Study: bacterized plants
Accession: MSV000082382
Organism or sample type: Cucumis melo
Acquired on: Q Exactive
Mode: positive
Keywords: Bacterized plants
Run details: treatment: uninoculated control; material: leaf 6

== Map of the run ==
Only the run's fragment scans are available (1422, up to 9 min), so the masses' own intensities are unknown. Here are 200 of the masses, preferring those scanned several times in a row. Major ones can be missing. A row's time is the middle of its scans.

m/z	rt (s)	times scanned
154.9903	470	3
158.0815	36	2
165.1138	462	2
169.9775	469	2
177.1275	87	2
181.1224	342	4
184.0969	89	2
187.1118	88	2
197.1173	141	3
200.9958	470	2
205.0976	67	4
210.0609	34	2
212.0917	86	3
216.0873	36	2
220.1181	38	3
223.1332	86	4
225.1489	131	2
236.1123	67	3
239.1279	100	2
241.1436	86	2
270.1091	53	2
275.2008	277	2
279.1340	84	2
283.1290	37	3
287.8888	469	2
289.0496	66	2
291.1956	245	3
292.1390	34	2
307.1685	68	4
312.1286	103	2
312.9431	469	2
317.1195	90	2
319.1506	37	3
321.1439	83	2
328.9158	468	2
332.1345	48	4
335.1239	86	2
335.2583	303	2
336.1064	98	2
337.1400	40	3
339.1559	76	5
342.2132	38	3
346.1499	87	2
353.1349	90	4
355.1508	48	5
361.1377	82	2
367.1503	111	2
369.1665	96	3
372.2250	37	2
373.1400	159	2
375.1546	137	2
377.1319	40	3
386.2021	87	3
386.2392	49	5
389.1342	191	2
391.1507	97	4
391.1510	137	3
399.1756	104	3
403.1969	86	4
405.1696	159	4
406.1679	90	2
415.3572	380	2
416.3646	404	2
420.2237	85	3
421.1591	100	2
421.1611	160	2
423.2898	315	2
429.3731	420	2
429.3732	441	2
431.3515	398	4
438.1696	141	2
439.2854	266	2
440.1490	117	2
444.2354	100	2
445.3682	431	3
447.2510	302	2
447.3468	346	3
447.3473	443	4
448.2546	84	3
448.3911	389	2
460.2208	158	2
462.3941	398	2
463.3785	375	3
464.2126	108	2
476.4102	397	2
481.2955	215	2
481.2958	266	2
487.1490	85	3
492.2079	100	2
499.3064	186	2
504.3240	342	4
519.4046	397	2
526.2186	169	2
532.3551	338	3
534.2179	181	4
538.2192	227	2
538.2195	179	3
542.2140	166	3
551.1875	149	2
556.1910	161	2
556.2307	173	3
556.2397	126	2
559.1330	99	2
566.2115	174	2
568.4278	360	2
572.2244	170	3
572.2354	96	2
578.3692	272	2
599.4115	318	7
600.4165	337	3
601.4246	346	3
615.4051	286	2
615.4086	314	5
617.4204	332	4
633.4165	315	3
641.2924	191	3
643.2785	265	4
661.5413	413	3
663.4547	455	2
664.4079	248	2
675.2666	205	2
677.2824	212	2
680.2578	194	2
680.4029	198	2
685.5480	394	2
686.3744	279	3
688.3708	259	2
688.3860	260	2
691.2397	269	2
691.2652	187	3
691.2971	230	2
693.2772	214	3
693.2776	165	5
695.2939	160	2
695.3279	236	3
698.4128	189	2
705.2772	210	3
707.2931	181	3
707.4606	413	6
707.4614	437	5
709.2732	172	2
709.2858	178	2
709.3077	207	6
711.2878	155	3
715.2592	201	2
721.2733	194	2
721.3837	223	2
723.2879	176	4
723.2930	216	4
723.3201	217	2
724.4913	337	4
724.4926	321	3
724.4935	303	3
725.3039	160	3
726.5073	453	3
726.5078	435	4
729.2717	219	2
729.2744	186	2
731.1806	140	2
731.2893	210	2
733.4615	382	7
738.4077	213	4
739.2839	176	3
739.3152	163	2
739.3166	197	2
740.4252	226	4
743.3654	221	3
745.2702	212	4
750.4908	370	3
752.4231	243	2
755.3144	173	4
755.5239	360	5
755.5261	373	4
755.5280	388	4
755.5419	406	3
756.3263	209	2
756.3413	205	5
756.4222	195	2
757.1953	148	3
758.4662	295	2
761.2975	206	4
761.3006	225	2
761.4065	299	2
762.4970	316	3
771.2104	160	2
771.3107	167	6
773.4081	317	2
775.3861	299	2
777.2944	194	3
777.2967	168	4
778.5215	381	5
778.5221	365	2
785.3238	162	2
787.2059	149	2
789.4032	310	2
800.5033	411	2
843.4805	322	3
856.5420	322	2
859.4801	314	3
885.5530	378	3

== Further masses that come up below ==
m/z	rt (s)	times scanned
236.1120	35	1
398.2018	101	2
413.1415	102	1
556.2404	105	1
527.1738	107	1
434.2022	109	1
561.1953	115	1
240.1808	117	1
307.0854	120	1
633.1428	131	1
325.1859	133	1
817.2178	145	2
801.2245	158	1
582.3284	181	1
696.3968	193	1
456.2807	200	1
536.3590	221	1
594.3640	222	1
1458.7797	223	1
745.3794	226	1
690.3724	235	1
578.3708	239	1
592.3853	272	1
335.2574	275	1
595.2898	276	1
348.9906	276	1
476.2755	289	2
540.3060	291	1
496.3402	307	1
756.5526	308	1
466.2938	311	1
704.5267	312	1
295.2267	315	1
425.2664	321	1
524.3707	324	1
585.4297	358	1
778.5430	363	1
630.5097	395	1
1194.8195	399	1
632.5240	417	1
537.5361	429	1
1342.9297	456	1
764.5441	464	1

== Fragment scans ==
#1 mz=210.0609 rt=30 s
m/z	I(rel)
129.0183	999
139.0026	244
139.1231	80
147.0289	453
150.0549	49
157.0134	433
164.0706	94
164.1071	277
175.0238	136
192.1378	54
C6H8O7, seen as [M+NH4]+. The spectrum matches Citric acid, O=C(O)CC(O)(CC(=O)O)C(=O)O (MSI level 2).
Assigned peaks: m/z 175.0238 C6H7O6+; m/z 157.0134 C6H5O5+; m/z 147.0289 C5H7O5+; m/z 129.0183 C5H5O4+

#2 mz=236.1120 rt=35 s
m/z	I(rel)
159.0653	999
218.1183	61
Likely triacetin, CC(=O)OCC(COC(C)=O)OC(C)=O (C9H14O6, [M+NH4]+).
Assigned peaks: m/z 159.0653 C7H11O4+
Structure candidates for C9H14O6 [M+NH4]+, most likely first: 82% triacetin, CC(=O)OCC(COC(C)=O)OC(C)=O; 4% 1,1-diacetyloxypropan-2-yl acetate, CC(=O)OC(C)C(OC(C)=O)OC(C)=O; 14% other

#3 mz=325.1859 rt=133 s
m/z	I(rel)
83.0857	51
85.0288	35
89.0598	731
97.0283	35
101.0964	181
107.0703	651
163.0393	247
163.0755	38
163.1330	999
Likely CCCCOCCOCCOC1OC(CO)C(O)C(O)C1O or a close isomer (C14H28O8, [M+H]+).
Assigned peaks: m/z 163.1330 C8H19O3+; m/z 163.0393 C9H7O3+; m/z 107.0703 C4H11O3+; m/z 101.0964 C6H13O+; m/z 89.0598 C4H9O2+; m/z 83.0857 C6H11+

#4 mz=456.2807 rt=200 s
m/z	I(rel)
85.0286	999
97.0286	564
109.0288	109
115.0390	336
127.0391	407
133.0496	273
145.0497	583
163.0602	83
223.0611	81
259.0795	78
Tentatively CCCCCCCCOC1OC(COC2OC(C)C(O)C(O)C2O)C(O)C(O)C1O or a related isomer (C20H38O10, [M+NH4]+).
Assigned peaks: m/z 223.0611 C11H11O5+; m/z 163.0602 C6H11O5+; m/z 145.0497 C6H9O4+; m/z 133.0496 C5H9O4+; m/z 127.0391 C6H7O3+; m/z 115.0390 C5H7O3+; m/z 109.0288 C6H5O2+; m/z 97.0286 C5H5O2+; m/z 85.0286 C4H5O2+

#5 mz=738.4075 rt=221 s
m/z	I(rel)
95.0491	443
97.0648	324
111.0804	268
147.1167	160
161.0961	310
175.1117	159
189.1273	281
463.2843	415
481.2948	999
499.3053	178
Putatively Cucurbitacin B 2-O-beta-D-glucoside (C38H56O13, [M+NH4]+): CC(=O)OC(C)(C)C=CC(=O)C(C)(O)C1C(O)CC2(C)C3CC=C4C(CC(OC5OC(CO)C(O)C(O)C5O)C(=O)C4(C)C)C3(C)C(=O)CC12C Stereochemistry is not determined.
Assigned peaks: m/z 481.2948 C30H41O5+; m/z 189.1273 C13H17O+; m/z 175.1117 C12H15O+; m/z 161.0961 C11H13O+; m/z 147.1167 C11H15+; m/z 111.0804 C7H11O+; m/z 97.0648 C6H9O+; m/z 95.0491 C6H7O+

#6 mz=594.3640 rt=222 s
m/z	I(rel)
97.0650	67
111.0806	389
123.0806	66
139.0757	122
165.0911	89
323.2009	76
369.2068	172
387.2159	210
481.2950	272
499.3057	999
Tentatively CC(=O)OC(C)(C)C=CC(=O)C(C)(O)C1C(O)CC2(C)C3C(O)C=C4C(CC(O)C(O)C4(C)C)C3(C)C(=O)CC12C or a related isomer (C32H48O9, [M+NH4]+). Class: Steroids and steroid derivatives.
Assigned peaks: m/z 499.3057 C30H43O6+; m/z 481.2950 C30H41O5+; m/z 387.2159 C23H31O5+; m/z 323.2009 C22H27O2+; m/z 165.0911 C10H13O2+; m/z 139.0757 C8H11O2+; m/z 123.0806 C8H11O+; m/z 111.0806 C7H11O+; m/z 97.0650 C6H9O+
Structure candidates for C32H48O9 [M+NH4]+, most likely first: 34% CC(=O)OC(C)(C)C=CC(=O)C(C)(O)C1C(O)CC2(C)C3C(O)C=C4C(CC(O)C(O)C4(C)C)C3(C)C(=O)CC12C; 5% CC(=O)OC1C(C(C)(O)C(=O)C=CC(C)(C)O)C2(C)CC(=O)C3(C)C4CC(O)C(O)C(C)(C)C4=CCC3C2(C)C1O; 4% CC(=O)OC(C)(C)C=CC(=O)C(C)(O)C1C(O)CC2(C)C3CC=C(C(C)C)C(CC(=O)CO)C3(CO)C(=O)CC12C; 4% CC(=O)OC1C(O)C(C(C)(O)C(=O)C=CC(C)(C)O)C2(C)CC(=O)C3(C)C4CC(O)C(O)C(C)(C)C4=CCC3C12C; 53% other

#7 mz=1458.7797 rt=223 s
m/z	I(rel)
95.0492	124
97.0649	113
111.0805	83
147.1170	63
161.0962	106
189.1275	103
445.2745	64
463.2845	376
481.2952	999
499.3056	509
Tentatively Cucurbitacin B 2-O-beta-D-glucoside, CC(=O)OC(C)(C)C=CC(=O)C(C)(O)C1C(O)CC2(C)C3CC=C4C(CC(OC5OC(CO)C(O)C(O)C5O)C(=O)C4(C)C)C3(C)C(=O)CC12C or a related isomer (C38H56O13, [2M+NH4]+). Another ion of the same compound would help confirm this.
Assigned peaks: m/z 499.3056 C30H43O6+; m/z 481.2952 C30H41O5+; m/z 463.2845 C30H39O4+; m/z 445.2745 C30H37O3+; m/z 189.1275 C13H17O+; m/z 161.0962 C11H13O+; m/z 147.1170 C11H15+; m/z 111.0805 C7H11O+; m/z 97.0649 C6H9O+; m/z 95.0492 C6H7O+

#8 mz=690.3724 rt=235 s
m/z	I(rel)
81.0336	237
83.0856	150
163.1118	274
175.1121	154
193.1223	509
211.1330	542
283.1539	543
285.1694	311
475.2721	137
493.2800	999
Tentatively the lipid MGDG 24:5;O4 (C33H52O14, [M+NH4]+).
Assigned peaks: m/z 493.2800 C27H41O8+; m/z 285.1694 C15H25O5+; m/z 283.1539 C15H23O5+; m/z 211.1330 C12H19O3+; m/z 193.1223 C12H17O2+; m/z 175.1121 C12H15O+; m/z 163.1118 C11H15O+; m/z 83.0856 C6H11+; m/z 81.0336 C5H5O+

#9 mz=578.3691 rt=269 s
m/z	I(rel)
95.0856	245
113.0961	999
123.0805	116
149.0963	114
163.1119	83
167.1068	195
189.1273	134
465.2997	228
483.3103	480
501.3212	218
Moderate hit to Dihydrocucurbitacin b, C12(C)CC(O)C(C(C)(O)C(=O)CCC(C)(C)OC(C)=O)C1(C)CC(=O)C1(C)C3CC(O)C(=O)C(C)(C)C3=CCC12; C32H48O8 as [M+NH4]+. The formula is firmer than the structure.
Assigned peaks: m/z 501.3212 C30H45O6+; m/z 483.3103 C30H43O5+; m/z 465.2997 C30H41O4+; m/z 189.1273 C13H17O+; m/z 167.1068 C10H15O2+; m/z 163.1119 C11H15O+; m/z 149.0963 C10H13O+; m/z 123.0805 C8H11O+; m/z 113.0961 C7H13O+; m/z 95.0856 C7H11+

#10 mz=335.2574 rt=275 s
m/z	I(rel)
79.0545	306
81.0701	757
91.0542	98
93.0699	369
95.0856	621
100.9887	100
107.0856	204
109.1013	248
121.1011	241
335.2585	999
Tentatively the lipid MG 18:3 (C21H36O4, [M+H-H2O]+).
Assigned peaks: m/z 335.2585 C21H35O3+ precursor; m/z 121.1011 C9H13+; m/z 109.1013 C8H13+; m/z 107.0856 C8H11+; m/z 95.0856 C7H11+; m/z 93.0699 C7H9+; m/z 91.0542 C7H7+; m/z 81.0701 C6H9+; m/z 79.0545 C6H7+

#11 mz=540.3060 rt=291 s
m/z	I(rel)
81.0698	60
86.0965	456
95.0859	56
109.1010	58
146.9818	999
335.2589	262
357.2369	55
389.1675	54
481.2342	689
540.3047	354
Tentatively the lipid LPC 18:3 (C26H48NO7P, [M+Na]+).
Assigned peaks: m/z 540.3047 C26H48NNaO7P+ precursor; m/z 481.2342 C23H39NaO7P+; m/z 335.2589 C21H35O3+; m/z 146.9818 C2H5NaO4P+; m/z 109.1010 C8H13+; m/z 95.0859 C7H11+; m/z 86.0965 C5H12N+; m/z 81.0698 C6H9+

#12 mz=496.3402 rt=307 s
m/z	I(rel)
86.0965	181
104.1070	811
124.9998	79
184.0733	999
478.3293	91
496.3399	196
Level 3: LPC 16:0 | C24H50NO7P | [M+H]+.
Assigned peaks: m/z 496.3399 C24H51NO7P+ precursor; m/z 478.3293 C24H49NO6P+; m/z 184.0733 C5H15NO4P+; m/z 124.9998 C2H6O4P+; m/z 104.1070 C5H14NO+; m/z 86.0965 C5H12N+

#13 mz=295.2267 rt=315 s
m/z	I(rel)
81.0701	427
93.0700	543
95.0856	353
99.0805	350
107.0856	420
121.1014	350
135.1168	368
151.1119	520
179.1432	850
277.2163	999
Tentatively the lipid FA 18:3;O (C18H30O3, [M+H]+).
Assigned peaks: m/z 277.2163 C18H29O2+; m/z 179.1432 C12H19O+; m/z 151.1119 C10H15O+; m/z 135.1168 C10H15+; m/z 121.1014 C9H13+; m/z 107.0856 C8H11+; m/z 99.0805 C6H11O+; m/z 95.0856 C7H11+; m/z 93.0700 C7H9+; m/z 81.0701 C6H9+

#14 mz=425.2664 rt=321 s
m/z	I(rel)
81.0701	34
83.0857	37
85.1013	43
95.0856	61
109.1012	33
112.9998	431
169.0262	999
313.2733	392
Tentatively CCCCCCCCCCCCCCCC(=O)OCC(O)COP(=O)(O)OC or a related isomer (C20H41O7P, [M+H]+).
Assigned peaks: m/z 313.2733 C19H37O3+; m/z 169.0262 C4H10O5P+; m/z 112.9998 CH6O4P+; m/z 95.0856 C7H11+; m/z 85.1013 C6H13+

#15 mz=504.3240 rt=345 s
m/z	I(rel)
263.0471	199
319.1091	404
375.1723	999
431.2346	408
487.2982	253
Tentatively CC(C)(C)c1cc2c(c(C(C)(C)C)c1)OP(=O)(O)Oc1c(cc(C(C)(C)C)cc1C(C)(C)C)C2 (C29H43O4P, [M+NH4]+).
Assigned peaks: m/z 487.2982 C29H44O4P+; m/z 431.2346 C25H36O4P+; m/z 375.1723 C21H28O4P+; m/z 319.1091 C17H20O4P+; m/z 263.0471 C13H12O4P+
Structure candidates for C29H43O4P [M+NH4]+, most likely first: 63% CC(C)(C)c1cc2c(c(C(C)(C)C)c1)OP(=O)(O)Oc1c(cc(C(C)(C)C)cc1C(C)(C)C)C2; 37% other

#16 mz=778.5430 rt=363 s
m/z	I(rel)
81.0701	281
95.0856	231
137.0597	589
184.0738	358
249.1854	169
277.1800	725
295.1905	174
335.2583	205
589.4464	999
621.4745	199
Level 3: MGDG 35:6 | C44H72O10 | [M+NH4]+.
Assigned peaks: m/z 621.4745 C37H65O7+; m/z 589.4464 C36H61O6+; m/z 335.2583 C21H35O3+; m/z 295.1905 C17H27O4+; m/z 277.1800 C17H25O3+; m/z 249.1854 C16H25O2+; m/z 137.0597 C8H9O2+; m/z 95.0856 C7H11+; m/z 81.0701 C6H9+

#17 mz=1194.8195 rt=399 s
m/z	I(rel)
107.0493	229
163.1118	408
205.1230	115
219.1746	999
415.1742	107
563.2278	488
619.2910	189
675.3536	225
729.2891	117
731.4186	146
Likely Antioxidant 1010, CC(C)(C)c1cc(CCC(=O)OCC(COC(=O)CCc2cc(C(C)(C)C)c(O)c(C(C)(C)C)c2)(COC(=O)CCc2cc(C(C)(C)C)c(O)c(C(C)(C)C)c2)COC(=O)CCc2cc(C(C)(C)C)c(O)c(C(C)(C)C)c2)cc(C(C)(C)C)c1O (C73H108O12, [M+NH4]+).
Assigned peaks: m/z 729.2891 C41H45O12+; m/z 675.3536 C40H51O9+; m/z 415.1742 C23H27O7+; m/z 219.1746 C15H23O+ from *Cc1cc(C(C)(C)C)c(O)c(C(C)(C)C)c1; m/z 205.1230 C13H17O2+; m/z 163.1118 C11H15O+; m/z 107.0493 C7H7O+ hydroxybenzyl
Structure candidates for C73H108O12 [M+NH4]+, most likely first: 85% Antioxidant 1010, CC(C)(C)c1cc(CCC(=O)OCC(COC(=O)CCc2cc(C(C)(C)C)c(O)c(C(C)(C)C)c2)(COC(=O)CCc2cc(C(C)(C)C)c(O)c(C(C)(C)C)c2)COC(=O)CCc2cc(C(C)(C)C)c(O)c(C(C)(C)C)c2)cc(C(C)(C)C)c1O; 15% other

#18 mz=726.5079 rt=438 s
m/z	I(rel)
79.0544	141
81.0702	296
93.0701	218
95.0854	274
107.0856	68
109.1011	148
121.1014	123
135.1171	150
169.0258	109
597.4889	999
Tentatively CCC=CCC=CCC=CCCCCCCCC(=O)OC(COC(=O)CCCCCCCC=CCC=CCCCCC)COP(=O)(O)OC or a related isomer (C40H69O8P, [M+NH4]+).
Assigned peaks: m/z 597.4889 C39H65O4+; m/z 169.0258 C4H10O5P+; m/z 135.1171 C10H15+; m/z 121.1014 C9H13+; m/z 109.1011 C8H13+; m/z 107.0856 C8H11+; m/z 95.0854 C7H11+; m/z 93.0701 C7H9+; m/z 81.0702 C6H9+; m/z 79.0544 C6H7+

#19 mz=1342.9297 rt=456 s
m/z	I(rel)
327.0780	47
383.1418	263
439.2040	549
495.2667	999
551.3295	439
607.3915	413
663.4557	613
Tentatively Tris(2,4-di-tert-butylphenyl)phosphate, CC(C)(C)c1ccc(OP(=O)(Oc2ccc(C(C)(C)C)cc2C(C)(C)C)Oc2ccc(C(C)(C)C)cc2C(C)(C)C)c(C(C)(C)C)c1 (C42H63O4P, [2M+NH4]+). Another ion of the same compound would help confirm this.
Assigned peaks: m/z 327.0780 C18H16O4P+

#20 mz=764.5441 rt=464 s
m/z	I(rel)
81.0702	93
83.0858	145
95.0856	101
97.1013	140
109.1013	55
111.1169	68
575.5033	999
Level 3: PG 34:2 | C40H75O10P | [M+NH4]+.
Assigned peaks: m/z 575.5033 C37H67O4+; m/z 111.1169 C8H15+; m/z 109.1013 C8H13+; m/z 97.1013 C7H13+; m/z 95.0856 C7H11+; m/z 83.0858 C6H11+; m/z 81.0702 C6H9+

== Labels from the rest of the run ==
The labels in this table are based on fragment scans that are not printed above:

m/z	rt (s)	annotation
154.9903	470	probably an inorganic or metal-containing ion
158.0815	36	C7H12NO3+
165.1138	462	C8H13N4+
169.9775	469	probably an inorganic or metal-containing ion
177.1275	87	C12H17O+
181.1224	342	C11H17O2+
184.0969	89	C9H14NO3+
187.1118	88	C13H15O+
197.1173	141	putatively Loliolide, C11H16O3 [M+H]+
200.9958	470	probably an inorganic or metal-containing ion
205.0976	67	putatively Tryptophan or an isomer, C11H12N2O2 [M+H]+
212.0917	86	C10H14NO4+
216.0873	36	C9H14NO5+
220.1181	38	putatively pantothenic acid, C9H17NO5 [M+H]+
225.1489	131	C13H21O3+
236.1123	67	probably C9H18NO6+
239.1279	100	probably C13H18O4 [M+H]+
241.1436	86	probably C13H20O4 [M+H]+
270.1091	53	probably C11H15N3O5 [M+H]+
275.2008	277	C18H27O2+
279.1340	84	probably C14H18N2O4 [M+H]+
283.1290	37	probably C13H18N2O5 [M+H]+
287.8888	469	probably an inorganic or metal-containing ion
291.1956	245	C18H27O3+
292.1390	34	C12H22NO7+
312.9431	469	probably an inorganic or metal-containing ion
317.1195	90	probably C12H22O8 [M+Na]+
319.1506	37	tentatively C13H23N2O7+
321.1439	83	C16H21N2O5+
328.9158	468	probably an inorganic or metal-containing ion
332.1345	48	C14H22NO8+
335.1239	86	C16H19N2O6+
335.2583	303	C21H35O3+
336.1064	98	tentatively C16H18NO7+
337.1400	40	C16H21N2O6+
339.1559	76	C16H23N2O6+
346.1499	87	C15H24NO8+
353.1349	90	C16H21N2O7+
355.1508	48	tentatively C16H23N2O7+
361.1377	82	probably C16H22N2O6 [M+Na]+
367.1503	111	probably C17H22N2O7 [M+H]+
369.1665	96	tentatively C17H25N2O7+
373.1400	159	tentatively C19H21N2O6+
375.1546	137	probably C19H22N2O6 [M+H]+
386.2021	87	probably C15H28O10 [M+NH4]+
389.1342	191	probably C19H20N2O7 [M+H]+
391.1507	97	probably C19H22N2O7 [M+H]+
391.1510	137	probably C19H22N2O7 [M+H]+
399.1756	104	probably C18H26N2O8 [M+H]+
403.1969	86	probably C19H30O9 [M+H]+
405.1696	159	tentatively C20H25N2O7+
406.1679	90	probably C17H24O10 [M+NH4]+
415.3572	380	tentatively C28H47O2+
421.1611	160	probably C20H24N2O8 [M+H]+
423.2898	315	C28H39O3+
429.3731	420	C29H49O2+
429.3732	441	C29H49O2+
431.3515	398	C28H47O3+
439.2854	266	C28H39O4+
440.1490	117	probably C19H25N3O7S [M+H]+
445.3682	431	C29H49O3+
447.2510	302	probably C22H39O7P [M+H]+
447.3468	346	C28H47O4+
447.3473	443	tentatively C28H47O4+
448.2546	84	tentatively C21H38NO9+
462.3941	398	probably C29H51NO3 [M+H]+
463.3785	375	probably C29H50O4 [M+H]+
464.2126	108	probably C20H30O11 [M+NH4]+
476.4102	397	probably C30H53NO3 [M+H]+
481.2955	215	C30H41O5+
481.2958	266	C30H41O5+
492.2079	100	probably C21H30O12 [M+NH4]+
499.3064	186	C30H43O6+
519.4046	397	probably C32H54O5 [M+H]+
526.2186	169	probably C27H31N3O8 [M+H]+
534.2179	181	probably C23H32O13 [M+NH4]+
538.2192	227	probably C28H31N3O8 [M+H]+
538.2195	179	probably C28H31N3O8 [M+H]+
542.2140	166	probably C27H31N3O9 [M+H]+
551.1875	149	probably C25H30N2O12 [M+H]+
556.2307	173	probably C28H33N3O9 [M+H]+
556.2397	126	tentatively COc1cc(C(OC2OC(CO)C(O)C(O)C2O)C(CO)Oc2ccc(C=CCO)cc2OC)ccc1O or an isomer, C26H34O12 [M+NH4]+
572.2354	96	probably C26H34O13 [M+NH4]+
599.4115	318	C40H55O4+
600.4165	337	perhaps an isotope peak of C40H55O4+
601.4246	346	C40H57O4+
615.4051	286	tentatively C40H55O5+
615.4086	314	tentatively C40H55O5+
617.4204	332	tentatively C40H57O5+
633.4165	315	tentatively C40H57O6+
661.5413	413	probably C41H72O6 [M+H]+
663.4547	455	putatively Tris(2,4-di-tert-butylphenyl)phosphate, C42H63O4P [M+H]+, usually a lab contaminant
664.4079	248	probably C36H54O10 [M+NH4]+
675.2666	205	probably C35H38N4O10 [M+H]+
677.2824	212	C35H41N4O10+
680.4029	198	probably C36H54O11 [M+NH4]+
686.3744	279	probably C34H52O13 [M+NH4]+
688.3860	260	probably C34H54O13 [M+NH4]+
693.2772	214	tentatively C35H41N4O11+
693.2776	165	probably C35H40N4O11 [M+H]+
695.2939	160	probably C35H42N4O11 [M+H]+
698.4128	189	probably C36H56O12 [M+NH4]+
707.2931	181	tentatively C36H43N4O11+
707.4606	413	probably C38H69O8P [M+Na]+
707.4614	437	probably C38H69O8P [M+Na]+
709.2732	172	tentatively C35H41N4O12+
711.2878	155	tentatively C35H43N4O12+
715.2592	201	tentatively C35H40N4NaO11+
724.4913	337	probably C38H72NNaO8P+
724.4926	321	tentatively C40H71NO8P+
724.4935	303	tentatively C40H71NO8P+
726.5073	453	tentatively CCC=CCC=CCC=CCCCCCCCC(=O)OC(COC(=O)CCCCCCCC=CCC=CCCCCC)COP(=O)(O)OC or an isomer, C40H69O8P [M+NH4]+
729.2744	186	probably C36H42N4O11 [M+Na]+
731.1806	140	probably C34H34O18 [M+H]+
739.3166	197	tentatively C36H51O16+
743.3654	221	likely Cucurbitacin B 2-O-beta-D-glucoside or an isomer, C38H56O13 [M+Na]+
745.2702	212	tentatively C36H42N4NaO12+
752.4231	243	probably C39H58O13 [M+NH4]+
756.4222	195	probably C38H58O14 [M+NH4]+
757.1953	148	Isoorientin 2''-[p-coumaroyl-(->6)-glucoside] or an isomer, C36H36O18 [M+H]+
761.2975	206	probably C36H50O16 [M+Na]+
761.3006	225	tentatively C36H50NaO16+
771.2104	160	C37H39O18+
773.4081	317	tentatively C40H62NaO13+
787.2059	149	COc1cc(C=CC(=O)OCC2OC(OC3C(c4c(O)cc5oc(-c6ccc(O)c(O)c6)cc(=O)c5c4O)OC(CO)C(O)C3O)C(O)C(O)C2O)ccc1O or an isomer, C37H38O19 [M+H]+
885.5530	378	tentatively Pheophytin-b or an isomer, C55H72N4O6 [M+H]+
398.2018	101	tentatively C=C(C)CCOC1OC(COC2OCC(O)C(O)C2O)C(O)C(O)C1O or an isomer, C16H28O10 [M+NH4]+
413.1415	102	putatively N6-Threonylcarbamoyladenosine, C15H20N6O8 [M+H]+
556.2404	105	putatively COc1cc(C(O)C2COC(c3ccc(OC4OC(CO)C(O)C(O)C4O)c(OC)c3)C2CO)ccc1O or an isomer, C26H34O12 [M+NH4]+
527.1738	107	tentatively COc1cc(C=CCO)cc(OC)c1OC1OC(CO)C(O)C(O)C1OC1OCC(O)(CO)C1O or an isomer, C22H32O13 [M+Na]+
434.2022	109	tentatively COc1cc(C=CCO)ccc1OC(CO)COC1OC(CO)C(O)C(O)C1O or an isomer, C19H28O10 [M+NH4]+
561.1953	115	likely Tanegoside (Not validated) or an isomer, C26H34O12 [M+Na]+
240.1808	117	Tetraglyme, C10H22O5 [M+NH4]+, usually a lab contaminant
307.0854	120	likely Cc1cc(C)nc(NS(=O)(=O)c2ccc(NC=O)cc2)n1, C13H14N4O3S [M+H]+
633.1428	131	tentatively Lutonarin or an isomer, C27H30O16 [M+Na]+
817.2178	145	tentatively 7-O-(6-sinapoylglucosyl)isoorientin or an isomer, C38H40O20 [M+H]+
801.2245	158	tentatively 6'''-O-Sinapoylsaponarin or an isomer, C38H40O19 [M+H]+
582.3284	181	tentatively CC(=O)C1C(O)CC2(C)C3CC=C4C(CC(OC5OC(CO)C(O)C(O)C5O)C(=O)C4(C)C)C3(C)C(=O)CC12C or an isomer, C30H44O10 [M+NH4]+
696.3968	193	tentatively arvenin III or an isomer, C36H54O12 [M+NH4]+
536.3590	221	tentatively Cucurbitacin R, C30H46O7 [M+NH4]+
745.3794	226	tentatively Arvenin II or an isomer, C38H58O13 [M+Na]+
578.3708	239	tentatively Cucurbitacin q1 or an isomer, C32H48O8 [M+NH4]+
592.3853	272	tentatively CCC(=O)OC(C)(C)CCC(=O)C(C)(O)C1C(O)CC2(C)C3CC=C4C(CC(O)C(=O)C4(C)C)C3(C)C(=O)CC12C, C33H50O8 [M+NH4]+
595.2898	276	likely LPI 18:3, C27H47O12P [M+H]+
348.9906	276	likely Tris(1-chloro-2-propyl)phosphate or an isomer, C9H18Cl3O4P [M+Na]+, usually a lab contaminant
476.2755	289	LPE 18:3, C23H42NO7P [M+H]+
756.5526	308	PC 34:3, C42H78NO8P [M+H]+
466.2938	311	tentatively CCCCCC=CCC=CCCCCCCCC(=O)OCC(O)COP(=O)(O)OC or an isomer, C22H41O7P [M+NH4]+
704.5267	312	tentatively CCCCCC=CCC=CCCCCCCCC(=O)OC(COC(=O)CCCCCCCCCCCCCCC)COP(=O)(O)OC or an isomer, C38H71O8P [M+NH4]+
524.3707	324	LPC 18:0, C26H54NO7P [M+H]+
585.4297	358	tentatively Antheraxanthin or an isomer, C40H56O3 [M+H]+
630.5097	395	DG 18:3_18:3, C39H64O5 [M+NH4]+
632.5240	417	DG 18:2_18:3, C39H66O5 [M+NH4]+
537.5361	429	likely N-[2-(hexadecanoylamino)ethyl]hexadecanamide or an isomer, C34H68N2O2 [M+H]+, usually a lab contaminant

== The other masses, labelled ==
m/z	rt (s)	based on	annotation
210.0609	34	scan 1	putatively Citric acid, C6H8O7 [M+NH4]+
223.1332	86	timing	probably [M+H-H2O]+ of the molecule that gives 241.1436 (C13H20O4)
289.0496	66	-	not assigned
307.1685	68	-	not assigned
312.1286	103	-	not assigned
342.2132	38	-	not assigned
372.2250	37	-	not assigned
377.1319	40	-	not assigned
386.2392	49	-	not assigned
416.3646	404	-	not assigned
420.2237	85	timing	probably [M+NH4]+ of the molecule that gives 403.1969 (C19H30O9)
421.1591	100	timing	probably [M+Na]+ of the molecule that gives 399.1756 (C18H26N2O8)
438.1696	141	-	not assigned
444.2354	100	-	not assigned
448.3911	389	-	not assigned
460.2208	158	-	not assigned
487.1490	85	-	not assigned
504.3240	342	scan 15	tentatively CC(C)(C)c1cc2c(c(C(C)(C)C)c1)OP(=O)(O)Oc1c(cc(C(C)(C)C)cc1C(C)(C)C)C2, C29H43O4P [M+NH4]+, usually a lab contaminant
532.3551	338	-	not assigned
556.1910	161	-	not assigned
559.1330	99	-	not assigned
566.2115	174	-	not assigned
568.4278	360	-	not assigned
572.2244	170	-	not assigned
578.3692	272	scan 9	tentatively Dihydrocucurbitacin b or an isomer, C32H48O8 [M+NH4]+
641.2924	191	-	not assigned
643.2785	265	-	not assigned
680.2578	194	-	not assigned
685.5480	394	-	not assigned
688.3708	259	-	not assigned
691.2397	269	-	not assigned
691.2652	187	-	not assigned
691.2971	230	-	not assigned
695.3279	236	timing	probably [M+Na]+ of the molecule that gives 690.3724 (tentatively MGDG 24:5;O4)
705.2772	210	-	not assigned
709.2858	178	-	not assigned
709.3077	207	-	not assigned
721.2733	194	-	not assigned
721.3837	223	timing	probably [M+H]+ of the molecule that gives 743.3654 (likely Cucurbitacin B 2-O-beta-D-glucoside or an isomer)
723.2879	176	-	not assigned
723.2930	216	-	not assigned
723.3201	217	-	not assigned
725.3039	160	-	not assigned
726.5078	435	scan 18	tentatively CCC=CCC=CCC=CCCCCCCCC(=O)OC(COC(=O)CCCCCCCC=CCC=CCCCCC)COP(=O)(O)OC or an isomer, C40H69O8P [M+NH4]+
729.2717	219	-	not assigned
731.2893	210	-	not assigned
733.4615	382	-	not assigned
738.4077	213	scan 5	putatively Cucurbitacin B 2-O-beta-D-glucoside or an isomer, C38H56O13 [M+NH4]+
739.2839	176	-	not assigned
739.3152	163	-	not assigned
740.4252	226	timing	probably [M+NH4]+ of the molecule that gives 745.3794 (tentatively Arvenin II or an isomer)
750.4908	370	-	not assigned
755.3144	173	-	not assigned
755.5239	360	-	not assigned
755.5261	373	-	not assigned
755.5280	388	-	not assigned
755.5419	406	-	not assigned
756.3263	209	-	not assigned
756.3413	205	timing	probably [M+NH4]+ of the molecule that gives 761.2975 (C36H50O16)
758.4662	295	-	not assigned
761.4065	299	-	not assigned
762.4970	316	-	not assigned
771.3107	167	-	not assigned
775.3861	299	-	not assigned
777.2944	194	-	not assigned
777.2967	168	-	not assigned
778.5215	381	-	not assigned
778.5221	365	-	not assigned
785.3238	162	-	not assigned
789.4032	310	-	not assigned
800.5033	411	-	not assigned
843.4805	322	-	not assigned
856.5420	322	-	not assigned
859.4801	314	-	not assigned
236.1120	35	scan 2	likely triacetin, C9H14O6 [M+NH4]+
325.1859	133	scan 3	likely CCCCOCCOCCOC1OC(CO)C(O)C(O)C1O or an isomer, C14H28O8 [M+H]+, usually a lab contaminant
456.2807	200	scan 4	tentatively CCCCCCCCOC1OC(COC2OC(C)C(O)C(O)C2O)C(O)C(O)C1O or an isomer, C20H38O10 [M+NH4]+
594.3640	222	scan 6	tentatively CC(=O)OC(C)(C)C=CC(=O)C(C)(O)C1C(O)CC2(C)C3C(O)C=C4C(CC(O)C(O)C4(C)C)C3(C)C(=O)CC12C or an isomer, C32H48O9 [M+NH4]+
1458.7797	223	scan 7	tentatively Cucurbitacin B 2-O-beta-D-glucoside or an isomer, C38H56O13 [2M+NH4]+
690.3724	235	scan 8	tentatively MGDG 24:5;O4, C33H52O14 [M+NH4]+
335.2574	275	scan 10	tentatively MG 18:3, C21H36O4 [M+H-H2O]+
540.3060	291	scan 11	tentatively LPC 18:3, C26H48NO7P [M+Na]+
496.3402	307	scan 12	LPC 16:0, C24H50NO7P [M+H]+
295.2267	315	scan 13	tentatively FA 18:3;O, C18H30O3 [M+H]+
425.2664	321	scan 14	tentatively CCCCCCCCCCCCCCCC(=O)OCC(O)COP(=O)(O)OC or an isomer, C20H41O7P [M+H]+
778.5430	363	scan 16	MGDG 35:6, C44H72O10 [M+NH4]+
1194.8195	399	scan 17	likely Antioxidant 1010, C73H108O12 [M+NH4]+, usually a lab contaminant
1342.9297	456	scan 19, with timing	probably [2M+NH4]+ of the molecule that gives 663.4547 (putatively Tris(2,4-di-tert-butylphenyl)phosphate), usually a lab contaminant
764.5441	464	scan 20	PG 34:2 or its isomer BMP, C40H75O10P [M+NH4]+

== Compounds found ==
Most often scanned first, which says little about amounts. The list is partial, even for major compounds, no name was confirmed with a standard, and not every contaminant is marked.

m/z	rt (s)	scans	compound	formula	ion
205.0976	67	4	putatively Tryptophan or an isomer	C11H12N2O2	[M+H]+
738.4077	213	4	putatively Cucurbitacin B 2-O-beta-D-glucoside or an isomer	C38H56O13	[M+NH4]+
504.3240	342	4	tentatively CC(C)(C)c1cc2c(c(C(C)(C)C)c1)OP(=O)(O)Oc1c(cc(C(C)(C)C)cc1C(C)(C)C)C2, usually a lab contaminant	C29H43O4P	[M+NH4]+
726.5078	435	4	tentatively CCC=CCC=CCC=CCCCCCCCC(=O)OC(COC(=O)CCCCCCCC=CCC=CCCCCC)COP(=O)(O)OC or an isomer	C40H69O8P	[M+NH4]+
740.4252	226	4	tentatively Arvenin II or an isomer	C38H58O13	probably [M+NH4]+
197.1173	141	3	putatively Loliolide	C11H16O3	[M+H]+
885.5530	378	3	tentatively Pheophytin-b or an isomer	C55H72N4O6	[M+H]+
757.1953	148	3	Isoorientin 2''-[p-coumaroyl-(->6)-glucoside] or an isomer	C36H36O18	[M+H]+
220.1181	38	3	putatively pantothenic acid	C9H17NO5	[M+H]+
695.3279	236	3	tentatively MGDG 24:5;O4	C33H52O14	probably [M+Na]+
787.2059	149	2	COc1cc(C=CC(=O)OCC2OC(OC3C(c4c(O)cc5oc(-c6ccc(O)c(O)c6)cc(=O)c5c4O)OC(CO)C(O)C3O)C(O)C(O)C2O)ccc1O or an isomer	C37H38O19	[M+H]+
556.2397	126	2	tentatively COc1cc(C(OC2OC(CO)C(O)C(O)C2O)C(CO)Oc2ccc(C=CCO)cc2OC)ccc1O or an isomer	C26H34O12	[M+NH4]+
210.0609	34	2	putatively Citric acid	C6H8O7	[M+NH4]+
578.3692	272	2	tentatively Dihydrocucurbitacin b or an isomer	C32H48O8	[M+NH4]+
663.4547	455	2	putatively Tris(2,4-di-tert-butylphenyl)phosphate, usually a lab contaminant	C42H63O4P	[M+H]+
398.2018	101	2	tentatively C=C(C)CCOC1OC(COC2OCC(O)C(O)C2O)C(O)C(O)C1O or an isomer	C16H28O10	[M+NH4]+
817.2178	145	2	tentatively 7-O-(6-sinapoylglucosyl)isoorientin or an isomer	C38H40O20	[M+H]+
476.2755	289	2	LPE 18:3	C23H42NO7P	[M+H]+
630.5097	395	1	DG 18:3_18:3	C39H64O5	[M+NH4]+
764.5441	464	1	PG 34:2 or its isomer BMP	C40H75O10P	[M+NH4]+
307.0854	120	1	likely Cc1cc(C)nc(NS(=O)(=O)c2ccc(NC=O)cc2)n1	C13H14N4O3S	[M+H]+
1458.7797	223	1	tentatively Cucurbitacin B 2-O-beta-D-glucoside or an isomer	C38H56O13	[2M+NH4]+
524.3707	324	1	LPC 18:0	C26H54NO7P	[M+H]+
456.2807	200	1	tentatively CCCCCCCCOC1OC(COC2OC(C)C(O)C(O)C2O)C(O)C(O)C1O or an isomer	C20H38O10	[M+NH4]+
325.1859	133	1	likely CCCCOCCOCCOC1OC(CO)C(O)C(O)C1O or an isomer, usually a lab contaminant	C14H28O8	[M+H]+
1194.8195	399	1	likely Antioxidant 1010, usually a lab contaminant	C73H108O12	[M+NH4]+
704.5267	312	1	tentatively CCCCCC=CCC=CCCCCCCCC(=O)OC(COC(=O)CCCCCCCCCCCCCCC)COP(=O)(O)OC or an isomer	C38H71O8P	[M+NH4]+
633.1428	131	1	tentatively Lutonarin or an isomer	C27H30O16	[M+Na]+
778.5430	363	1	MGDG 35:6	C44H72O10	[M+NH4]+
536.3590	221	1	tentatively Cucurbitacin R	C30H46O7	[M+NH4]+
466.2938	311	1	tentatively CCCCCC=CCC=CCCCCCCCC(=O)OCC(O)COP(=O)(O)OC or an isomer	C22H41O7P	[M+NH4]+
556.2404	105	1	putatively COc1cc(C(O)C2COC(c3ccc(OC4OC(CO)C(O)C(O)C4O)c(OC)c3)C2CO)ccc1O or an isomer	C26H34O12	[M+NH4]+
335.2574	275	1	tentatively MG 18:3	C21H36O4	[M+H-H2O]+
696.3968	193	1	tentatively arvenin III or an isomer	C36H54O12	[M+NH4]+
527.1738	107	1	tentatively COc1cc(C=CCO)cc(OC)c1OC1OC(CO)C(O)C(O)C1OC1OCC(O)(CO)C1O or an isomer	C22H32O13	[M+Na]+
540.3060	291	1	tentatively LPC 18:3	C26H48NO7P	[M+Na]+
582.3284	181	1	tentatively CC(=O)C1C(O)CC2(C)C3CC=C4C(CC(OC5OC(CO)C(O)C(O)C5O)C(=O)C4(C)C)C3(C)C(=O)CC12C or an isomer	C30H44O10	[M+NH4]+
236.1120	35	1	likely triacetin	C9H14O6	[M+NH4]+
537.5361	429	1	likely N-[2-(hexadecanoylamino)ethyl]hexadecanamide or an isomer, usually a lab contaminant	C34H68N2O2	[M+H]+
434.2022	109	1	tentatively COc1cc(C=CCO)ccc1OC(CO)COC1OC(CO)C(O)C(O)C1O or an isomer	C19H28O10	[M+NH4]+
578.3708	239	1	tentatively Cucurbitacin q1 or an isomer	C32H48O8	[M+NH4]+
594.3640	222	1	tentatively CC(=O)OC(C)(C)C=CC(=O)C(C)(O)C1C(O)CC2(C)C3C(O)C=C4C(CC(O)C(O)C4(C)C)C3(C)C(=O)CC12C or an isomer	C32H48O9	[M+NH4]+
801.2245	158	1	tentatively 6'''-O-Sinapoylsaponarin or an isomer	C38H40O19	[M+H]+
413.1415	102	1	putatively N6-Threonylcarbamoyladenosine	C15H20N6O8	[M+H]+
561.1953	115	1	likely Tanegoside (Not validated) or an isomer	C26H34O12	[M+Na]+
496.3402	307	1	LPC 16:0	C24H50NO7P	[M+H]+
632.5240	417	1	DG 18:2_18:3	C39H66O5	[M+NH4]+
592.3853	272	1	tentatively CCC(=O)OC(C)(C)CCC(=O)C(C)(O)C1C(O)CC2(C)C3CC=C4C(CC(O)C(=O)C4(C)C)C3(C)C(=O)CC12C	C33H50O8	[M+NH4]+
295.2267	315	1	tentatively FA 18:3;O	C18H30O3	[M+H]+
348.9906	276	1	likely Tris(1-chloro-2-propyl)phosphate or an isomer, usually a lab contaminant	C9H18Cl3O4P	[M+Na]+
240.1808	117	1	Tetraglyme, usually a lab contaminant	C10H22O5	[M+NH4]+
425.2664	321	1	tentatively CCCCCCCCCCCCCCCC(=O)OCC(O)COP(=O)(O)OC or an isomer	C20H41O7P	[M+H]+
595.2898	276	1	likely LPI 18:3	C27H47O12P	[M+H]+
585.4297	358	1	tentatively Antheraxanthin or an isomer	C40H56O3	[M+H]+
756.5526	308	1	PC 34:3	C42H78NO8P	[M+H]+